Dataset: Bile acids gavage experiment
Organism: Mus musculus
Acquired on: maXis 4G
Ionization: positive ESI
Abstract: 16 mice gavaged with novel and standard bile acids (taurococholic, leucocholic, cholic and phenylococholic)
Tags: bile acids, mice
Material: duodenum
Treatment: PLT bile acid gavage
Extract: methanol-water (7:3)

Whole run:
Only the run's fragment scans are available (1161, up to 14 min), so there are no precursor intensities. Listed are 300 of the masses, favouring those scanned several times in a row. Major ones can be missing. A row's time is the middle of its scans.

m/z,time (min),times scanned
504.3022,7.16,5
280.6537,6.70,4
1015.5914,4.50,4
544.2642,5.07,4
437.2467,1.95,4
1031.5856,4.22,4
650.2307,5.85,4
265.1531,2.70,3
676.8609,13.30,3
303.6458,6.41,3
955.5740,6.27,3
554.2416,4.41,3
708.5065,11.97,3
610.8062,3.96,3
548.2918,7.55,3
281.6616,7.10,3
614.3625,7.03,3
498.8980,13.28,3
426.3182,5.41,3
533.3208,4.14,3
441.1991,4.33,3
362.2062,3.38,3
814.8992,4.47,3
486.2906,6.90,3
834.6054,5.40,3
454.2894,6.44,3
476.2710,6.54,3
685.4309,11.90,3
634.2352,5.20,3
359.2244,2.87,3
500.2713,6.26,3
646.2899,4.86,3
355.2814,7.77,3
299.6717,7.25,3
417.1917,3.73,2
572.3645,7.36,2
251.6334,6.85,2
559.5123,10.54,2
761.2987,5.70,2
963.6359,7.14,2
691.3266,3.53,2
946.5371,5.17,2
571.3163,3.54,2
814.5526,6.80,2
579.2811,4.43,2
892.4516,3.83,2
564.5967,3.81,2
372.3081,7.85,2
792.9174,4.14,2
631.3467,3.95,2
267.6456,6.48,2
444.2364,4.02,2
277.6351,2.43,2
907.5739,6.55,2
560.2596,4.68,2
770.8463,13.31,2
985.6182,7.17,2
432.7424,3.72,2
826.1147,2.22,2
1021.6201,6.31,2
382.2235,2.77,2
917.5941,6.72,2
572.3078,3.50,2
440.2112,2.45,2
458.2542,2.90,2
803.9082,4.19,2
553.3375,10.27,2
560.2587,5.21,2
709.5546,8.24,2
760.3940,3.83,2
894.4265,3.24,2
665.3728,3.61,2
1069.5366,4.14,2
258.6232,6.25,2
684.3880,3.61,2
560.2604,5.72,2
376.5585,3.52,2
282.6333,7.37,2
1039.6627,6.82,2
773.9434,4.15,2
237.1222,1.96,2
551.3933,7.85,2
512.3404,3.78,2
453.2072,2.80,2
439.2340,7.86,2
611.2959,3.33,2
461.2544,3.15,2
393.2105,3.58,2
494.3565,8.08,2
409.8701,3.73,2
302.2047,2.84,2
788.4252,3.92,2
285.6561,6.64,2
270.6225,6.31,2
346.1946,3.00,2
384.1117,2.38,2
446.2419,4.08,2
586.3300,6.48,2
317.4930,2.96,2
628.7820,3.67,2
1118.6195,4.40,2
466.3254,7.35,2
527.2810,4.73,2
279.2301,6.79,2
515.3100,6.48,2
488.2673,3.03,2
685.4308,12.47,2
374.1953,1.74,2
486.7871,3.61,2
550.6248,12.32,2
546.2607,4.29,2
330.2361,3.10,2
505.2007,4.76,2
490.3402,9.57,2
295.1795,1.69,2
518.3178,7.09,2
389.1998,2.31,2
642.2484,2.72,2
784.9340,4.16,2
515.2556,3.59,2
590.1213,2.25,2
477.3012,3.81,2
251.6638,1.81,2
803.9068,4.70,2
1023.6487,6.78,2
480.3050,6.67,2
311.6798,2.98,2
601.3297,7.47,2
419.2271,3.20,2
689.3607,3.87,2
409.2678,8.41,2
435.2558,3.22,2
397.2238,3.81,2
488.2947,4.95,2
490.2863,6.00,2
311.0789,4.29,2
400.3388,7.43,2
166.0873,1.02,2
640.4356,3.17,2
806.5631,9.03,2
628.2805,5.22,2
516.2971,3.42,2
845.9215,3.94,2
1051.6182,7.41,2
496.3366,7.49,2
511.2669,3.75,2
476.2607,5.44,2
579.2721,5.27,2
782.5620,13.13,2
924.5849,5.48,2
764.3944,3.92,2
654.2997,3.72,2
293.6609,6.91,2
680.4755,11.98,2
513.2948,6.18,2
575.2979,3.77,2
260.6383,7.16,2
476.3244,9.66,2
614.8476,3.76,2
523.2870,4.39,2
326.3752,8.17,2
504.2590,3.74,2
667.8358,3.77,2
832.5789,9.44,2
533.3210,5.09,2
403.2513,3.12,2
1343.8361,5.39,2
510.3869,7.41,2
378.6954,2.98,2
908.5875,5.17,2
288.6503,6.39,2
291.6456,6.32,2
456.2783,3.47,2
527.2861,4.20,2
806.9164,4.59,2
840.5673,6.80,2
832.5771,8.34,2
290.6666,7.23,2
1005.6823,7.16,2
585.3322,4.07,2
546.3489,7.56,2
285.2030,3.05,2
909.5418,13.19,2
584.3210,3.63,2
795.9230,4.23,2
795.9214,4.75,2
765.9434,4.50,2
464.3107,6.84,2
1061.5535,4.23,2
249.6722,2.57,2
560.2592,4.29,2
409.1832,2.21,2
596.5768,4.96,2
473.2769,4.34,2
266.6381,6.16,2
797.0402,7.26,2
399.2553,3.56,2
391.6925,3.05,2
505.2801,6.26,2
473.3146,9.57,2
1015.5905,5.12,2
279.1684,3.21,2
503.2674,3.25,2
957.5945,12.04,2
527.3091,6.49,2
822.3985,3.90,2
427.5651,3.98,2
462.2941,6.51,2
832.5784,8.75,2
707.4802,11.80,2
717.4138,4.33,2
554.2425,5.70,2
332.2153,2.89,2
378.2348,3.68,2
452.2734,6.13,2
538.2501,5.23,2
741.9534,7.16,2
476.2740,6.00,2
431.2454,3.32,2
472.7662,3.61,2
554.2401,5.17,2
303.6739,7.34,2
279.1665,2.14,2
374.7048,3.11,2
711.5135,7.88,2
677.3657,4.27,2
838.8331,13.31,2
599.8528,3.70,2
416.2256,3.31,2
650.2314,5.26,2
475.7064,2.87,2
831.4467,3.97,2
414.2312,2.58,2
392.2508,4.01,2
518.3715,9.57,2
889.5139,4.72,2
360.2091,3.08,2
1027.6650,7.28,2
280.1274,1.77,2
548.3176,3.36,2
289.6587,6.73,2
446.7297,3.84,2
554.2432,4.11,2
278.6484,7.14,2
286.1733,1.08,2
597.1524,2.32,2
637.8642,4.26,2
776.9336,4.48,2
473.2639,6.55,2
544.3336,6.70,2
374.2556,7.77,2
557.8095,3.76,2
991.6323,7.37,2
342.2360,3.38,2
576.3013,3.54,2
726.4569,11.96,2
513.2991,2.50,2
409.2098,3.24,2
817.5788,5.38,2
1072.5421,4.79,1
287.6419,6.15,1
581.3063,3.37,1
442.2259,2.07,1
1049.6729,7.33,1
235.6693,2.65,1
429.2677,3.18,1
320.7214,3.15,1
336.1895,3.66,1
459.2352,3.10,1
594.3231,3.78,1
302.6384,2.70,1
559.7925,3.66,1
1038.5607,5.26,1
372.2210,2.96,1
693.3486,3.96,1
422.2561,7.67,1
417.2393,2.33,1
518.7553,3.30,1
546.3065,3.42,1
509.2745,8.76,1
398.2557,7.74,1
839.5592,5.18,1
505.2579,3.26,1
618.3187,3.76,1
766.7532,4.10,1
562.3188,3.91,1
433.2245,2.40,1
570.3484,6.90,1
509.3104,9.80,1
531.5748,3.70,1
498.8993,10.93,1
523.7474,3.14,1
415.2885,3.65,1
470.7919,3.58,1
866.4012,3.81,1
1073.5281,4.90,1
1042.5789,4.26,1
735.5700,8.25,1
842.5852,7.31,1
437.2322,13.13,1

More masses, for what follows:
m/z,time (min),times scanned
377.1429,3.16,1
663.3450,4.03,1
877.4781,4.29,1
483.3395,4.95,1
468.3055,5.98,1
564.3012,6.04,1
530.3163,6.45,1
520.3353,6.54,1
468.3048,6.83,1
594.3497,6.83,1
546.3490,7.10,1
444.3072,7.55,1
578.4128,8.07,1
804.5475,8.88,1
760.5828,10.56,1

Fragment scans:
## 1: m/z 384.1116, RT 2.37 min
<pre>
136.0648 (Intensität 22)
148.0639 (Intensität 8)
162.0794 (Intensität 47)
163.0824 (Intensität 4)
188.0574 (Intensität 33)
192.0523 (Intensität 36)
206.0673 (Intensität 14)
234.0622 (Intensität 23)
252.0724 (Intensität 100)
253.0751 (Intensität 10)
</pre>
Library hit: S-N6-succinyladenosine; C14H17N5O8; [M+H]+; O=C(O)CC(Nc1ncnc2c1ncn2C1OC(CO)C(O)C1O)C(=O)O. (Nucleosides, nucleotides, and analogues / Purine nucleosides).
Peak formulas, by exact mass: 162.0794 C9H10N2O+• | 188.0574 C8H6N5O+ (loss of C6H12O7) | 192.0523 C7H6N5O2+ (loss of C7H12O6) | 206.0673 C8H8N5O2+ (loss of C6H10O6) | 252.0724 C9H10N5O4+ (piece *n1cnc2c(NC(CC(=O)O)C(=O)O)ncnc21)

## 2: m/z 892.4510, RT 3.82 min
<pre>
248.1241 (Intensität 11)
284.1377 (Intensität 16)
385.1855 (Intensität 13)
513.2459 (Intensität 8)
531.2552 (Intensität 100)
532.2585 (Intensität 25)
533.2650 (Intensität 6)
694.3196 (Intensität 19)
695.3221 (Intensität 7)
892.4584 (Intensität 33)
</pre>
[M+H]+ of C44H61N9O11; probably CC(C)C(N)C(=O)NC(C(=O)NC(Cc1ccc(O)cc1)C(=O)N1CCCC1C(=O)NC(Cc1c[nH]c2ccccc12)C(=O)NC(C(=O)NC(CCC(N)=O)C(=O)O)C(C)O)C(C)C or a near isomer. (p = 0.76) Likely class: Polypeptides.

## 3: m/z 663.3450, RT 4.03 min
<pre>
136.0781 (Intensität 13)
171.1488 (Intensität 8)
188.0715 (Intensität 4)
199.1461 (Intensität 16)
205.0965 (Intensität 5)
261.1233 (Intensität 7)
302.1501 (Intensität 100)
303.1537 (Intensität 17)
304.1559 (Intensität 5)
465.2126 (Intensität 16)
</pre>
[M+H]+ of C35H46N6O7; probably Tynorphin, CC(C)C(N)C(=O)NC(C(=O)NC(Cc1ccc(O)cc1)C(=O)N1CCCC1C(=O)NC(Cc1c[nH]c2ccccc12)C(=O)O)C(C)C or a near isomer. (p = 0.74). Likely class: Polypeptides.
Peak formulas, by exact mass: 171.1488 C9H19N2O+ | 188.0715 C11H10NO2+ | 205.0965 C11H13N2O2+ | 261.1233 C14H17N2O3+ | 302.1501 C16H20N3O3+ | 465.2126 C25H29N4O5+ (loss of C10H18N2O2)

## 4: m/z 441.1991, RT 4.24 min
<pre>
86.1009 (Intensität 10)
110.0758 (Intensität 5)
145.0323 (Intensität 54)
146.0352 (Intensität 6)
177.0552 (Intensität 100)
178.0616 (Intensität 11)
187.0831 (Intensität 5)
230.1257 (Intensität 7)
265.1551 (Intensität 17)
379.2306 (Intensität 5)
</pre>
Diferuloyl putrescine, COc1cc(C=CC(=O)NCCCCNC(=O)C=Cc2ccc(O)c(OC)c2)ccc1O; C24H28N2O6, [M+H]+. No standard was run. (p = 0.90). Likely class: Cinnamic acids and derivatives.
Peak formulas, by exact mass: 177.0552 C10H9O3+ feruloyl acylium | 178.0616 C10H10O3+• | 265.1551 C14H21N2O3+ (piece *NCCCCNC(=O)C=Cc1ccc(O)c(OC)c1)
Possible structures for C24H28N2O6 [M+H]+ (probability): 0.90 Diferuloyl putrescine, COc1cc(C=CC(=O)NCCCCNC(=O)C=Cc2ccc(O)c(OC)c2)ccc1O | 0.10 other

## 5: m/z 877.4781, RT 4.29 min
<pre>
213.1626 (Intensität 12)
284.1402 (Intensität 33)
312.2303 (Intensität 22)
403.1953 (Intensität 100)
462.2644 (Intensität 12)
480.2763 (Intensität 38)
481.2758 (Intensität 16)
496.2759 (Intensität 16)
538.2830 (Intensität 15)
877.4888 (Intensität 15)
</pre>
[M+H]+ of C45H64N8O10; a weak lead is Spinorphin, CC(C)CC(N)C(=O)NC(C(=O)NC(C(=O)NC(Cc1ccc(O)cc1)C(=O)N1CCCC1C(=O)NC(Cc1c[nH]c2ccccc12)C(=O)NC(C(=O)O)C(C)O)C(C)C)C(C)C or something close to it. (p = 0.54).
Peak formulas, by exact mass: 213.1626 C16H21+ | 284.1402 C16H18N3O2+ | 496.2759 C23H38N5O7+ | 877.4888 precursor

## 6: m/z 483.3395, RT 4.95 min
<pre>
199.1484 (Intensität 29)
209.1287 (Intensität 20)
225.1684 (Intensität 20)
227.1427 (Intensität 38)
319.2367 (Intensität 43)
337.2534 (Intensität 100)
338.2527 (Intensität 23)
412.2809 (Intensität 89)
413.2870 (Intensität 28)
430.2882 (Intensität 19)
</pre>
Tentative: glycocholic acid (C26H43NO6, [M+NH4]+), C12C(O)CC3CC(O)CCC3(C)C1CC(O)C1(C)C(C(C)CCC(=O)NCC(=O)O)CCC21, or a close isomer. (Lipids and lipid-like molecules > Steroids and steroid derivatives).
Peak formulas, by exact mass: 199.1484 C15H19+ | 209.1287 C11H17N2O2+ | 227.1427 C16H19O+ | 319.2367 C19H31N2O2+ (loss of C7H16O4) | 337.2534 C24H33O+ | 338.2527 C16H36NO6+ (loss of C10H11N) | 412.2809 C23H40O6+•

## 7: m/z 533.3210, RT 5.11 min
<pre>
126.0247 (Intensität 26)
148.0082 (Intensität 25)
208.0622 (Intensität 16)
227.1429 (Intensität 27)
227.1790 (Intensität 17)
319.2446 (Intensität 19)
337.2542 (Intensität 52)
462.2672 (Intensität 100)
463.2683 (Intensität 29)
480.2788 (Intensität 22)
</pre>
[M+NH4]+ of C26H45NO7S. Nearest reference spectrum Taurocholic acid, CC(CCC(=O)NCCS(=O)(=O)O)C1CCC2C3C(O)CC4CC(O)CCC4(C)C3CC(O)C12C; the fit is partial, so an isomer is as likely. Compound class: Lipids and lipid-like molecules > Steroids and steroid derivatives.
Peak formulas, by exact mass: 126.0247 C5H6N2S+• | 208.0622 C13H8N2O+• | 227.1429 C16H19O+ | 227.1790 C17H23+ | 319.2446 C21H35S+ | 462.2672 C26H40NO4S+ | 480.2788 C26H42NO5S+ (loss of 2 H2O + NH3)

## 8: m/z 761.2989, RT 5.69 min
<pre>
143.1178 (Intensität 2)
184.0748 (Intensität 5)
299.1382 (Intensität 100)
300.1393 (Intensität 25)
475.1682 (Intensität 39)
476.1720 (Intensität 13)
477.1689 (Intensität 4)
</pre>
[M+H]+ of C39H44N4O12; a weak lead is Bilirubin glucuronide, C=CC1=C(C)C(=Cc2[nH]c(Cc3[nH]c(C=C4NC(=O)C(C)=C4C=C)c(C)c3CCC(=O)O)c(CCC(=O)OC3OC(C(=O)O)C(O)C(O)C3O)c2C)NC1=O or something close to it. (p = 0.52). Likely class: Tetrapyrroles and derivatives.
Peak formulas, by exact mass: 184.0748 C12H10NO+ | 299.1382 C17H19N2O3+ | 475.1682 C18H27N4O11+
Possible structures for C39H44N4O12 [M+H]+ (probability): 0.23 Bilirubin glucuronide, C=CC1=C(C)C(=Cc2[nH]c(Cc3[nH]c(C=C4NC(=O)C(C)=C4C=C)c(C)c3CCC(=O)O)c(CCC(=O)OC3OC(C(=O)O)C(O)C(O)C3O)c2C)NC1=O | 0.21 mono(glucosyluronic acid)bilirubin, C=CC1=C(C)C(=Cc2[nH]c(Cc3[nH]c(C=C4NC(=O)C(C)=C4C=C)c(C)c3CCC(=O)OC3OC(C(=O)O)C(O)C(O)C3O)c(CCC(=O)O)c2C)NC1=O | 0.03 C=CC1=C(C)C(=Cc2[nH]c(Cc3[nH]c(C=C4NC(=O)C(C)=C4C=C)c(C)c3CCC(=O)O)c(CCC(=O)OC3C(O)C(O)OC(C(=O)O)C3O)c2C)NC1=O | 0.03 C=CC1=C(C)C(=Cc2[nH]c(Cc3[nH]c(C=C4NC(=O)C(C)=C4C=C)c(C)c3CCC(=O)O)c(CCC(=O)OC3C(O)OC(C(=O)O)C(O)C3O)c2C)NC1=O | 0.50 other

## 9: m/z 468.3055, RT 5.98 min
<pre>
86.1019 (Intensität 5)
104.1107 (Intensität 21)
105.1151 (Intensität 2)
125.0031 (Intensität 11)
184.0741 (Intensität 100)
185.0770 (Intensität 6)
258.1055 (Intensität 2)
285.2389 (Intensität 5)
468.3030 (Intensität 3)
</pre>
LPC 14:0, C22H46NO7P, [M+H]+ (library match). Compound class: lysophosphatidylcholine.
Peak formulas, by exact mass: 184.0741 C5H15NO4P+ | 468.3030 precursor

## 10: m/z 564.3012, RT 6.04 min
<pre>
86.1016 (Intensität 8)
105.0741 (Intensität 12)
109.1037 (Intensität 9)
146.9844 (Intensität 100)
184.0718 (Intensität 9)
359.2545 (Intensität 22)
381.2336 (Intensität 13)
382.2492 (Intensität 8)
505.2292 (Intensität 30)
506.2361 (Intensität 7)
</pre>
Probably LPC 20:5, C28H48NO7P, as [M+Na]+. This scan alone may not settle the call. (p = 0.71).
Peak formulas, by exact mass: 146.9844 C4H4O4P+ | 359.2545 C21H36NaO3+

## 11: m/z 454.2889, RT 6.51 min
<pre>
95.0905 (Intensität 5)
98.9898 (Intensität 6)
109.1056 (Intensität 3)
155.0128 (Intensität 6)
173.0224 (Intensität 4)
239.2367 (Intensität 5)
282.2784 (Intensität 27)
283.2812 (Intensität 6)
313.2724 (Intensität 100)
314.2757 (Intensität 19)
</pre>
lysophosphatidylethanolamine; LPE 16:0; C21H44NO7P; [M+H]+.
Peak formulas, by exact mass: 239.2367 C16H31O+ | 282.2784 C18H36NO+ (loss of C3H9O6P) | 313.2724 C19H37O3+ (loss of C2H8NO4P)

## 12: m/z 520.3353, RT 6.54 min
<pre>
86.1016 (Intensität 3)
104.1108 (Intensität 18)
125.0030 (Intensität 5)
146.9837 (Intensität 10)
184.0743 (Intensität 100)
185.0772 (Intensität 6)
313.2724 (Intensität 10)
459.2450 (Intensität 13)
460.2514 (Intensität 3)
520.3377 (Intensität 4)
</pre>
A weak lead: LPC 18:2, C26H50NO7P, [M+H]+. (p = 0.54).
Peak formulas, by exact mass: 146.9837 C4H4O4P+ | 184.0743 C5H15NO4P+ | 313.2724 C19H37O3+ | 520.3377 precursor

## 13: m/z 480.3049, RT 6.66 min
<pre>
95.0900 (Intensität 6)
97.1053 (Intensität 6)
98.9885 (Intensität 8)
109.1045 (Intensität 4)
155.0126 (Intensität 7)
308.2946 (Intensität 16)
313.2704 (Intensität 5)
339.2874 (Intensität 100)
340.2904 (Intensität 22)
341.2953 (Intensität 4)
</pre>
[M+H]+ of LPE 18:1, C23H46NO7P (rule-based lipid annotation).
Peak formulas, by exact mass: 308.2946 C20H38NO+ (loss of C3H9O6P)

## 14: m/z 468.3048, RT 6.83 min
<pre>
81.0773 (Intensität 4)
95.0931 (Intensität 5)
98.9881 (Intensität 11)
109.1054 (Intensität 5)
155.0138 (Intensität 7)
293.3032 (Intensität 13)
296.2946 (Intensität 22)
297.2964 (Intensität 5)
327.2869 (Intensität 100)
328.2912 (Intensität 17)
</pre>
Fragments are those of a lysophosphatidylethanolamine. Mass fits LPE 17:0, C22H46NO7P, as [M+H]+. The spectrum gives chain length, not branching or attachment site.
Peak formulas, by exact mass: 296.2946 C19H38NO+ (loss of C3H9O6P)

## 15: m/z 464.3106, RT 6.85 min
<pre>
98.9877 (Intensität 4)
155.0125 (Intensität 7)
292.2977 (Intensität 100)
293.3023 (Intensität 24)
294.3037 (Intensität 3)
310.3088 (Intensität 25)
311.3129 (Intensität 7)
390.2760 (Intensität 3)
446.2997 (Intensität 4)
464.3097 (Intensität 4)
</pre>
[M+H]+ of LPE O-18:2, C23H46NO6P; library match, given at the level the spectrum supports. (ether lysophosphatidylethanolamine).
Peak formulas, by exact mass: 310.3088 C20H40NO+ (loss of C3H7O5P) | 390.2760 C20H41NO4P+ (loss of C3H6O2) | 464.3097 precursor

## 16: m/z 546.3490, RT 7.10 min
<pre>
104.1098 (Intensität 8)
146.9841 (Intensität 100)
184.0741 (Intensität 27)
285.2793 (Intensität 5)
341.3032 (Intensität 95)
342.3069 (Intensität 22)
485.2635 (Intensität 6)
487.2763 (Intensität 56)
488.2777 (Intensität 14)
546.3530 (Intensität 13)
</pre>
Probably LPC 18:0, C26H54NO7P, as [M+Na]+. (p = 0.76).
Peak formulas, by exact mass: 146.9841 C4H4O4P+ | 285.2793 C18H37O2+ | 341.3032 C21H41O3+ | 546.3530 precursor

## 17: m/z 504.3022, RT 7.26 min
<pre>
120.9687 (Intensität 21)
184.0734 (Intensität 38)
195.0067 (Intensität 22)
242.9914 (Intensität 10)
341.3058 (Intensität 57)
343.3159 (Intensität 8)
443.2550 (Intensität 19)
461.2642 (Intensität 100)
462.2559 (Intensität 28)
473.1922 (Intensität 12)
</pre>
Probably LPE 18:0, C23H48NO7P, as [M+Na]+. (p = 0.84).
Peak formulas, by exact mass: 120.9687 C2H2O4P+ | 341.3058 C21H41O3+ (loss of C2H7NNaO4P) | 443.2550 C21H41NaO6P+ (loss of C2H7NO) | 461.2642 C21H43NaO7P+ (loss of C2H5N)

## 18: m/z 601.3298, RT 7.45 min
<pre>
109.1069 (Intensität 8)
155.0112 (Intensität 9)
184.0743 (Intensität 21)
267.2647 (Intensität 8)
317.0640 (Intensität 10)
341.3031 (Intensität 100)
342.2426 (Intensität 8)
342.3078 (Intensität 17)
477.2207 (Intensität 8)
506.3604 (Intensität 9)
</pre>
Probably LPI 18:0, C27H53O12P, as [M+H]+. This scan alone may not settle the call. (p = 0.71).
Peak formulas, by exact mass: 155.0112 C3H8O5P+ | 341.3031 C21H41O3+

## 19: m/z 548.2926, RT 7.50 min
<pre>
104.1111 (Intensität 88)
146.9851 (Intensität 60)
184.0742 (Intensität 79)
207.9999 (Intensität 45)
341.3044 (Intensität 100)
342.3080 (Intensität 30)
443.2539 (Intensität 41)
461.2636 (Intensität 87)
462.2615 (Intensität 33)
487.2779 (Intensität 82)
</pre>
A weak lead: LPS 18:0, C24H48NO9P, [M+Na]+. (p = 0.62).
Peak formulas, by exact mass: 146.9851 C4H4O4P+ | 341.3044 C21H41O3+ | 461.2636 C21H43NaO7P+ (loss of C3H5NO2) | 487.2779 C23H45NaO7P+ (loss of CH3NO2)

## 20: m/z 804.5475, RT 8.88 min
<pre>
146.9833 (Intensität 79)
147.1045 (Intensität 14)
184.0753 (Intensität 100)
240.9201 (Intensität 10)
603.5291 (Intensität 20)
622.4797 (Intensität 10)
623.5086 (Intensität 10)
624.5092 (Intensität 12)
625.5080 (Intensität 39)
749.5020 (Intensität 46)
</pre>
Probably PC 38:7, C46H78NO8P, as [M+H]+. (p = 0.76).
Peak formulas, by exact mass: 146.9833 C4H4O4P+ | 147.1045 C10H13N+• | 184.0753 C12H10NO+ | 749.5020 C42H72NO8P+•

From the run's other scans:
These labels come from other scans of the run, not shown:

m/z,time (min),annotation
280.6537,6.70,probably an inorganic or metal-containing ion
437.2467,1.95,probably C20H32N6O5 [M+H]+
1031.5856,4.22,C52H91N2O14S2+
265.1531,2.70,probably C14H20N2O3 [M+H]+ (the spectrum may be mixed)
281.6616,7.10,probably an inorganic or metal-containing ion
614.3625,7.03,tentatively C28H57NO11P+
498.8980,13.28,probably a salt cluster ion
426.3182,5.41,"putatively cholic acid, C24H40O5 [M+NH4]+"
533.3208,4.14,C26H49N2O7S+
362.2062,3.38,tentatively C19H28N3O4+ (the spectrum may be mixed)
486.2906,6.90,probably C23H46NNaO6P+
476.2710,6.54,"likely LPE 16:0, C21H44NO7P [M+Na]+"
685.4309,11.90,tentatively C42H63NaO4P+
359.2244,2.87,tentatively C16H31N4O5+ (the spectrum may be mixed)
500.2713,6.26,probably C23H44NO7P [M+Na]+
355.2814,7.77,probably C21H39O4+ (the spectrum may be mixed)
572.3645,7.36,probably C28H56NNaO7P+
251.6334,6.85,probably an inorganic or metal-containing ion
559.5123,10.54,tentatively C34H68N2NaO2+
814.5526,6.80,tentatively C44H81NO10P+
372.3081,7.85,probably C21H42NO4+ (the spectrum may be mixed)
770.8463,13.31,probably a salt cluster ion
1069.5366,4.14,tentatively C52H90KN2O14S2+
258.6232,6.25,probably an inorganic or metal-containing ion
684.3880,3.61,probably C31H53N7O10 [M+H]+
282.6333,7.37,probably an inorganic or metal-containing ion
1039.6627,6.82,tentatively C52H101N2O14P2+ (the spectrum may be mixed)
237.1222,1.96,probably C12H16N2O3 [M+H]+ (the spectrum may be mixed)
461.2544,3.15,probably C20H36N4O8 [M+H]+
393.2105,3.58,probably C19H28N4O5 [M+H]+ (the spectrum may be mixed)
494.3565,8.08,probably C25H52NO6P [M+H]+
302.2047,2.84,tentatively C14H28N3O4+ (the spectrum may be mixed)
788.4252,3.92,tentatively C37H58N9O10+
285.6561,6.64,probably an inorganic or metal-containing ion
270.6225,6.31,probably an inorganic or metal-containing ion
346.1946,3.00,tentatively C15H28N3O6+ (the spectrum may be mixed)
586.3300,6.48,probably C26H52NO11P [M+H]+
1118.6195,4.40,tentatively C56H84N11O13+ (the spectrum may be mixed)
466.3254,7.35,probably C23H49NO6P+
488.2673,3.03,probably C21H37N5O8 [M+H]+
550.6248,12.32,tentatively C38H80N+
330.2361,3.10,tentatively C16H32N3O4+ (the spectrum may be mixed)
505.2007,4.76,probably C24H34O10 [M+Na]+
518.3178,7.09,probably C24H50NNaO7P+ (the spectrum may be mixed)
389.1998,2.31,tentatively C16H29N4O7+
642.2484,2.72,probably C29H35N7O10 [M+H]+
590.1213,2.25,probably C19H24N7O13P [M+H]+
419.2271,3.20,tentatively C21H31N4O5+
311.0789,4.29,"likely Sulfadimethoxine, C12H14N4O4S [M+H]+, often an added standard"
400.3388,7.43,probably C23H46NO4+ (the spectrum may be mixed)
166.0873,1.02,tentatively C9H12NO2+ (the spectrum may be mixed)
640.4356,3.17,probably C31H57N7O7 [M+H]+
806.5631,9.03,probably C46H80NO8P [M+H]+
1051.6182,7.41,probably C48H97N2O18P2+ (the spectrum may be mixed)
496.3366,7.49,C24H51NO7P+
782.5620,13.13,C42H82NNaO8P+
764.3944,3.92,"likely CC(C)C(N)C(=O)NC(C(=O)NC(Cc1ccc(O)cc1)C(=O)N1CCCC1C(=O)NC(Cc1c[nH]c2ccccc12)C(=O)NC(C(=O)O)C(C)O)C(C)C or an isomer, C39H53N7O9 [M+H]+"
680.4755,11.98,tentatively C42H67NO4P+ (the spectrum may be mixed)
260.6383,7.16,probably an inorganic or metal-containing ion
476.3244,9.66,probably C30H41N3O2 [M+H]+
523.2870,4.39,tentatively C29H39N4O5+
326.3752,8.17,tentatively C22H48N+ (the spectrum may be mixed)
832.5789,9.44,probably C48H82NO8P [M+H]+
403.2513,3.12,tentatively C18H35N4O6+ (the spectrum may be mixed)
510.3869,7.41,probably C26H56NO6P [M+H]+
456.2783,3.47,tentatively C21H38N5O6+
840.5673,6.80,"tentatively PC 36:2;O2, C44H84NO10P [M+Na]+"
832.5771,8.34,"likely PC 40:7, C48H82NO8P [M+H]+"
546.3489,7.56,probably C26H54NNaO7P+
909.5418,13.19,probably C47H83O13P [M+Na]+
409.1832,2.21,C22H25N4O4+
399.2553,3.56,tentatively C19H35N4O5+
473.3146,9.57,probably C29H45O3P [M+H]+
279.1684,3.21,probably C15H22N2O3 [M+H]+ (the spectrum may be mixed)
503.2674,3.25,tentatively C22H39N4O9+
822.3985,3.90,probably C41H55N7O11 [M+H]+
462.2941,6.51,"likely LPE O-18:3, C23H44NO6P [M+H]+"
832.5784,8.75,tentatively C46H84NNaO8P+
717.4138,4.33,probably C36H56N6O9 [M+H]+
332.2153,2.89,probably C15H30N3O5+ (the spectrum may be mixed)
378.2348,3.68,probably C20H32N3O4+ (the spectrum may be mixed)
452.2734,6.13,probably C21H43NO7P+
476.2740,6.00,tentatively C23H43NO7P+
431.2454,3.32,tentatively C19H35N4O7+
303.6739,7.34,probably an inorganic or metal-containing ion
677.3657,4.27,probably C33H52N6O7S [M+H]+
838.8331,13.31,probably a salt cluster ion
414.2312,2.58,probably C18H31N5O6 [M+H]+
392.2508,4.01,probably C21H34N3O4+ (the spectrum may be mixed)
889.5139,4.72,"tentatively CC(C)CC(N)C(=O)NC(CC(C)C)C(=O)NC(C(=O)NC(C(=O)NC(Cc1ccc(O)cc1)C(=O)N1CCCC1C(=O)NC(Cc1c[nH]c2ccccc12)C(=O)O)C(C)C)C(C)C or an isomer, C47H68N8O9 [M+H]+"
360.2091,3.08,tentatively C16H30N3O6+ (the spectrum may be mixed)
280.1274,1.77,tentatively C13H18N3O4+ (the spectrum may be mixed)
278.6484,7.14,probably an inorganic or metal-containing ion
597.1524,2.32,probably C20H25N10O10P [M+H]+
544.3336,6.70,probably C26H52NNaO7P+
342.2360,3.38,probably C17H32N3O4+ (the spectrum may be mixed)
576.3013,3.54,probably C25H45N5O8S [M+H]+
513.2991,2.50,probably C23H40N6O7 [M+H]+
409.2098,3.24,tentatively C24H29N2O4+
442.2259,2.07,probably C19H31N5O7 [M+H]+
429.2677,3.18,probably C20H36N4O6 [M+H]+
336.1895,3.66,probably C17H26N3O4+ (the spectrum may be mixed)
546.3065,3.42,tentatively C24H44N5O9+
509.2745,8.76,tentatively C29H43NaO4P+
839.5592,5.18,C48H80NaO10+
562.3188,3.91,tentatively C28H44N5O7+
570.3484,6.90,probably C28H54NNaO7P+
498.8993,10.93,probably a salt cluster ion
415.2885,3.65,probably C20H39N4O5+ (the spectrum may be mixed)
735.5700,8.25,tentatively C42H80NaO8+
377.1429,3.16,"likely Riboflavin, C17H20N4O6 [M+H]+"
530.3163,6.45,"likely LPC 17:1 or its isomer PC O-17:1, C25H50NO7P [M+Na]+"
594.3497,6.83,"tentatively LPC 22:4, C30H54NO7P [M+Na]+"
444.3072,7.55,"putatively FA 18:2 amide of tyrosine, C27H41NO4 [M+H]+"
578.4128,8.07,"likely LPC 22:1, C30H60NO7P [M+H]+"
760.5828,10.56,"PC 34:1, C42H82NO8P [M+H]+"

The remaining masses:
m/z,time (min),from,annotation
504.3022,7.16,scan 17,"likely LPE 18:0, C23H48NO7P [M+Na]+"
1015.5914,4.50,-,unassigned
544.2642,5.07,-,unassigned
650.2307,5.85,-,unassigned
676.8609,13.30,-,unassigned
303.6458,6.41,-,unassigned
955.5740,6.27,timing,probably [2M+H]+ of the molecule that gives 500.2713 (C23H44NO7P)
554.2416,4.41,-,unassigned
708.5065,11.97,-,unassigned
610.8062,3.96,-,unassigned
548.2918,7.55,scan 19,"tentatively LPS 18:0, C24H48NO9P [M+Na]+"
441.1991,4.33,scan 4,"Diferuloyl putrescine, C24H28N2O6 [M+H]+"
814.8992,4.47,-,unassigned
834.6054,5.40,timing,probably [2M+NH4]+ of the molecule that gives 426.3182 (putatively cholic acid)
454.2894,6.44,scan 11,"LPE 16:0, C21H44NO7P [M+H]+"
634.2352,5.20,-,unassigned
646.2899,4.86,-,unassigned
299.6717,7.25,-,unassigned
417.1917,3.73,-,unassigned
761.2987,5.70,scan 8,"tentatively Bilirubin glucuronide or an isomer, C39H44N4O12 [M+H]+"
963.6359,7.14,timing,probably [2M+H]+ of the molecule that gives 504.3022 (likely LPE 18:0)
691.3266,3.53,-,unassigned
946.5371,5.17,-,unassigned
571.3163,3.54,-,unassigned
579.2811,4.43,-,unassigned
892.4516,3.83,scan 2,"likely CC(C)C(N)C(=O)NC(C(=O)NC(Cc1ccc(O)cc1)C(=O)N1CCCC1C(=O)NC(Cc1c[nH]c2ccccc12)C(=O)NC(C(=O)NC(CCC(N)=O)C(=O)O)C(C)O)C(C)C or an isomer, C44H61N9O11 [M+H]+"
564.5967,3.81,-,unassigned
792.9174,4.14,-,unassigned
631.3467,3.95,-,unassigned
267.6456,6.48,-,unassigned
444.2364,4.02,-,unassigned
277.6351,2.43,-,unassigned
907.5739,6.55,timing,probably [2M+H]+ of the molecule that gives 476.2710 (likely LPE 16:0)
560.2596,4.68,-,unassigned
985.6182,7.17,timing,probably [2M+Na]+ of the molecule that gives 504.3022 (likely LPE 18:0)
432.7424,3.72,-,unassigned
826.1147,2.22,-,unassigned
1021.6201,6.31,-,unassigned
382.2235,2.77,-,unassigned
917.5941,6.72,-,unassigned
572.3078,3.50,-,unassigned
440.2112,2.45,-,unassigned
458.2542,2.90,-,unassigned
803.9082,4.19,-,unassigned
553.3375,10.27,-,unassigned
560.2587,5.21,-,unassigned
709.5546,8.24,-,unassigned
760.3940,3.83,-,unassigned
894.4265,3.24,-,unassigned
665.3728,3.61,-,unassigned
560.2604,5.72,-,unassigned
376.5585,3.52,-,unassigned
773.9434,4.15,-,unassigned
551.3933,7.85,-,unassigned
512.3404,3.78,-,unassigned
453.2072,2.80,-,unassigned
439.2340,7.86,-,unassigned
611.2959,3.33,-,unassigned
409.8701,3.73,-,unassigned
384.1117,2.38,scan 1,"putatively S-N6-succinyladenosine, C14H17N5O8 [M+H]+"
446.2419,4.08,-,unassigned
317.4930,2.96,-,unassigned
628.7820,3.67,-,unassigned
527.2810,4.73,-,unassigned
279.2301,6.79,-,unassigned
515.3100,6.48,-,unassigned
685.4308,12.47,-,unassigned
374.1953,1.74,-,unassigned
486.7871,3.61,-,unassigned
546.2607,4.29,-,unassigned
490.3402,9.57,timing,probably [M+NH4]+ of the molecule that gives 473.3146 (C29H45O3P)
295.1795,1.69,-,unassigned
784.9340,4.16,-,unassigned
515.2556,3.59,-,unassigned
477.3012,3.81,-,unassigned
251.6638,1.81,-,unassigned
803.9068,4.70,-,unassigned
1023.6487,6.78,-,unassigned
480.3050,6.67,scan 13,"LPE 18:1, C23H46NO7P [M+H]+"
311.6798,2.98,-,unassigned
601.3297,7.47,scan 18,"likely LPI 18:0, C27H53O12P [M+H]+"
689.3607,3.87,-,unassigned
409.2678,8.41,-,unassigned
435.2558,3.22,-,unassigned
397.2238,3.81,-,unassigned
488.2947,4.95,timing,probably [M+Na]+ of the molecule that gives 483.3395 (tentatively glycocholic acid or an isomer)
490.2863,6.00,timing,probably [M+Na]+ of the molecule that gives 468.3055 (putatively LPC 14:0)
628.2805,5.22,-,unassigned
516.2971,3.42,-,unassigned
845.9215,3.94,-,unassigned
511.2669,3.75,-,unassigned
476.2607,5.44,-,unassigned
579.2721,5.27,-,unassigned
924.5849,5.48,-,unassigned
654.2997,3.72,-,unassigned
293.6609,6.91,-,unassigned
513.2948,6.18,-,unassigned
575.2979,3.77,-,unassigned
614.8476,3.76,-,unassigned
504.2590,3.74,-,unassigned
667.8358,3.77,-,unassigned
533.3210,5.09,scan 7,"tentatively Taurocholic acid or an isomer, C26H45NO7S [M+NH4]+"
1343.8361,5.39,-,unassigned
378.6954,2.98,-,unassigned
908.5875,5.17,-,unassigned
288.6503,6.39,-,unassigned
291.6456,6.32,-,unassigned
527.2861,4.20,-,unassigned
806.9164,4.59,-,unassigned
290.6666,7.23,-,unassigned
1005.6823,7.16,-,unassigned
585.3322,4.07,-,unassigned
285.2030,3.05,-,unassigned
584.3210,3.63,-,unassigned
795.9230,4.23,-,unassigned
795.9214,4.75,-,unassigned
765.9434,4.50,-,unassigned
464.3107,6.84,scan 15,"putatively LPE O-18:2, C23H46NO6P [M+H]+"
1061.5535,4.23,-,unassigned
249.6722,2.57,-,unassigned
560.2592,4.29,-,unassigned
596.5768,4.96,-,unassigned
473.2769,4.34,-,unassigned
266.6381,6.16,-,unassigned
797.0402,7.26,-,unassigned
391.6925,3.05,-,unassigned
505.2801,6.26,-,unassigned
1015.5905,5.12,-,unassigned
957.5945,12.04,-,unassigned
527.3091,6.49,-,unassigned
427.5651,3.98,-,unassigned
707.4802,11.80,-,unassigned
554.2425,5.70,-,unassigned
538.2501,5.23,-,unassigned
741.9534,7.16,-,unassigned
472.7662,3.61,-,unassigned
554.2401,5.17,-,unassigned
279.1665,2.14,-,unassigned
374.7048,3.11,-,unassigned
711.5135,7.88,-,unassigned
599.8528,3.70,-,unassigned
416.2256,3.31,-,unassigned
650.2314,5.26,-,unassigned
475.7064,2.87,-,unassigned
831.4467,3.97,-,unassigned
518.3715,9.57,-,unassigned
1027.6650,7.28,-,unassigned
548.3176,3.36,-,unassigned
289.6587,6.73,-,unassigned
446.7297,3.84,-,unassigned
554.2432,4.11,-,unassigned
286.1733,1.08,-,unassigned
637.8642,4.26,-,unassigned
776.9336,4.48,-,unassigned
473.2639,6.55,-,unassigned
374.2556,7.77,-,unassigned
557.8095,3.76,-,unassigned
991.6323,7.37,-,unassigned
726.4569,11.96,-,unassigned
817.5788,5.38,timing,probably [2M+H]+ of the molecule that gives 426.3182 (putatively cholic acid)
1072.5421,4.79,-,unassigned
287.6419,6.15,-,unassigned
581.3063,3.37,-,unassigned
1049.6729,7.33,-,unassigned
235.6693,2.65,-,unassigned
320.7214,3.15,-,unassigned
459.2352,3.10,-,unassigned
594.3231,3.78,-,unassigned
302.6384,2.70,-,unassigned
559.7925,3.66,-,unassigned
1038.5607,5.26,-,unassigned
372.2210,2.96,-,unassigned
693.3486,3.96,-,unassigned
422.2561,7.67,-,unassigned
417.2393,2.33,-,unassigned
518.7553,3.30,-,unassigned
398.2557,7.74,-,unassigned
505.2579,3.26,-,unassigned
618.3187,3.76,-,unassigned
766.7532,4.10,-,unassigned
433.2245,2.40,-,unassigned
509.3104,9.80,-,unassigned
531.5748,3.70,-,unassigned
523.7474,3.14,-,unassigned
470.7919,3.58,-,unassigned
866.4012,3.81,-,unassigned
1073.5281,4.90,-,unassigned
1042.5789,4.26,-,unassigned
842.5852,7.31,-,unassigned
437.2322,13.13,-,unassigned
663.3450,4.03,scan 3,"likely Tynorphin or an isomer, C35H46N6O7 [M+H]+"
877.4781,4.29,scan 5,"tentatively Spinorphin or an isomer, C45H64N8O10 [M+H]+"
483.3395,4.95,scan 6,"tentatively glycocholic acid or an isomer, C26H43NO6 [M+NH4]+"
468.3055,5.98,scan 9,"putatively LPC 14:0, C22H46NO7P [M+H]+"
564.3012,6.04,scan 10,"likely LPC 20:5, C28H48NO7P [M+Na]+"
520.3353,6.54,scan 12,"tentatively LPC 18:2, C26H50NO7P [M+H]+"
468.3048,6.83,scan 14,"LPE 17:0, C22H46NO7P [M+H]+"
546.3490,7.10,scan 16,"likely LPC 18:0, C26H54NO7P [M+Na]+"
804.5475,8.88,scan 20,"likely PC 38:7, C46H78NO8P [M+H]+"

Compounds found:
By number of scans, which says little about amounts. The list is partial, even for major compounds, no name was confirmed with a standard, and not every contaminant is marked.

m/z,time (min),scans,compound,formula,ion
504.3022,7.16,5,likely LPE 18:0,C23H48NO7P,[M+Na]+
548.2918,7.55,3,tentatively LPS 18:0,C24H48NO9P,[M+Na]+
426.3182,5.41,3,putatively cholic acid,C24H40O5,[M+NH4]+
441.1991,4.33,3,Diferuloyl putrescine,C24H28N2O6,[M+H]+
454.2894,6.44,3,LPE 16:0,C21H44NO7P,[M+H]+
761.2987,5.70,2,tentatively Bilirubin glucuronide or an isomer,C39H44N4O12,[M+H]+
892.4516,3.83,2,likely CC(C)C(N)C(=O)NC(C(=O)NC(Cc1ccc(O)cc1)C(=O)N1CCCC1C(=O)NC(Cc1c[nH]c2ccccc12)C(=O)NC(C(=O)NC(CCC(N)=O)C(=O)O)C(C)O)C(C)C or an isomer,C44H61N9O11,[M+H]+
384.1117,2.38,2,putatively S-N6-succinyladenosine,C14H17N5O8,[M+H]+
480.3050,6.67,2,LPE 18:1,C23H46NO7P,[M+H]+
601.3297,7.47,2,likely LPI 18:0,C27H53O12P,[M+H]+
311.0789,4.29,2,"likely Sulfadimethoxine, often an added standard",C12H14N4O4S,[M+H]+
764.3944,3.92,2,likely CC(C)C(N)C(=O)NC(C(=O)NC(Cc1ccc(O)cc1)C(=O)N1CCCC1C(=O)NC(Cc1c[nH]c2ccccc12)C(=O)NC(C(=O)O)C(C)O)C(C)C or an isomer,C39H53N7O9,[M+H]+
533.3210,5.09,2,tentatively Taurocholic acid or an isomer,C26H45NO7S,[M+NH4]+
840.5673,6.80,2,tentatively PC 36:2;O2,C44H84NO10P,[M+Na]+
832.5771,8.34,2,likely PC 40:7,C48H82NO8P,[M+H]+
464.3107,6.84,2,putatively LPE O-18:2,C23H46NO6P,[M+H]+
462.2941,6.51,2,likely LPE O-18:3,C23H44NO6P,[M+H]+
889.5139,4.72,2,tentatively CC(C)CC(N)C(=O)NC(CC(C)C)C(=O)NC(C(=O)NC(C(=O)NC(Cc1ccc(O)cc1)C(=O)N1CCCC1C(=O)NC(Cc1c[nH]c2ccccc12)C(=O)O)C(C)C)C(C)C or an isomer,C47H68N8O9,[M+H]+
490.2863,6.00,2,putatively LPC 14:0,C22H46NO7P,probably [M+Na]+
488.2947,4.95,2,tentatively glycocholic acid or an isomer,C26H43NO6,probably [M+Na]+
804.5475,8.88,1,likely PC 38:7,C46H78NO8P,[M+H]+
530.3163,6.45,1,likely LPC 17:1 or its isomer PC O-17:1,C25H50NO7P,[M+Na]+
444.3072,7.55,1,putatively FA 18:2 amide of tyrosine,C27H41NO4,[M+H]+
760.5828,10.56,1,PC 34:1,C42H82NO8P,[M+H]+
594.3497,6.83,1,tentatively LPC 22:4,C30H54NO7P,[M+Na]+
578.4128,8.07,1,likely LPC 22:1,C30H60NO7P,[M+H]+
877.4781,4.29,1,tentatively Spinorphin or an isomer,C45H64N8O10,[M+H]+
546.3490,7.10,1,likely LPC 18:0,C26H54NO7P,[M+Na]+
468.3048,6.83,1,LPE 17:0,C22H46NO7P,[M+H]+
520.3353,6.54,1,tentatively LPC 18:2,C26H50NO7P,[M+H]+
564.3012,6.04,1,likely LPC 20:5,C28H48NO7P,[M+Na]+
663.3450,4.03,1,likely Tynorphin or an isomer,C35H46N6O7,[M+H]+
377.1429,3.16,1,likely Riboflavin,C17H20N4O6,[M+H]+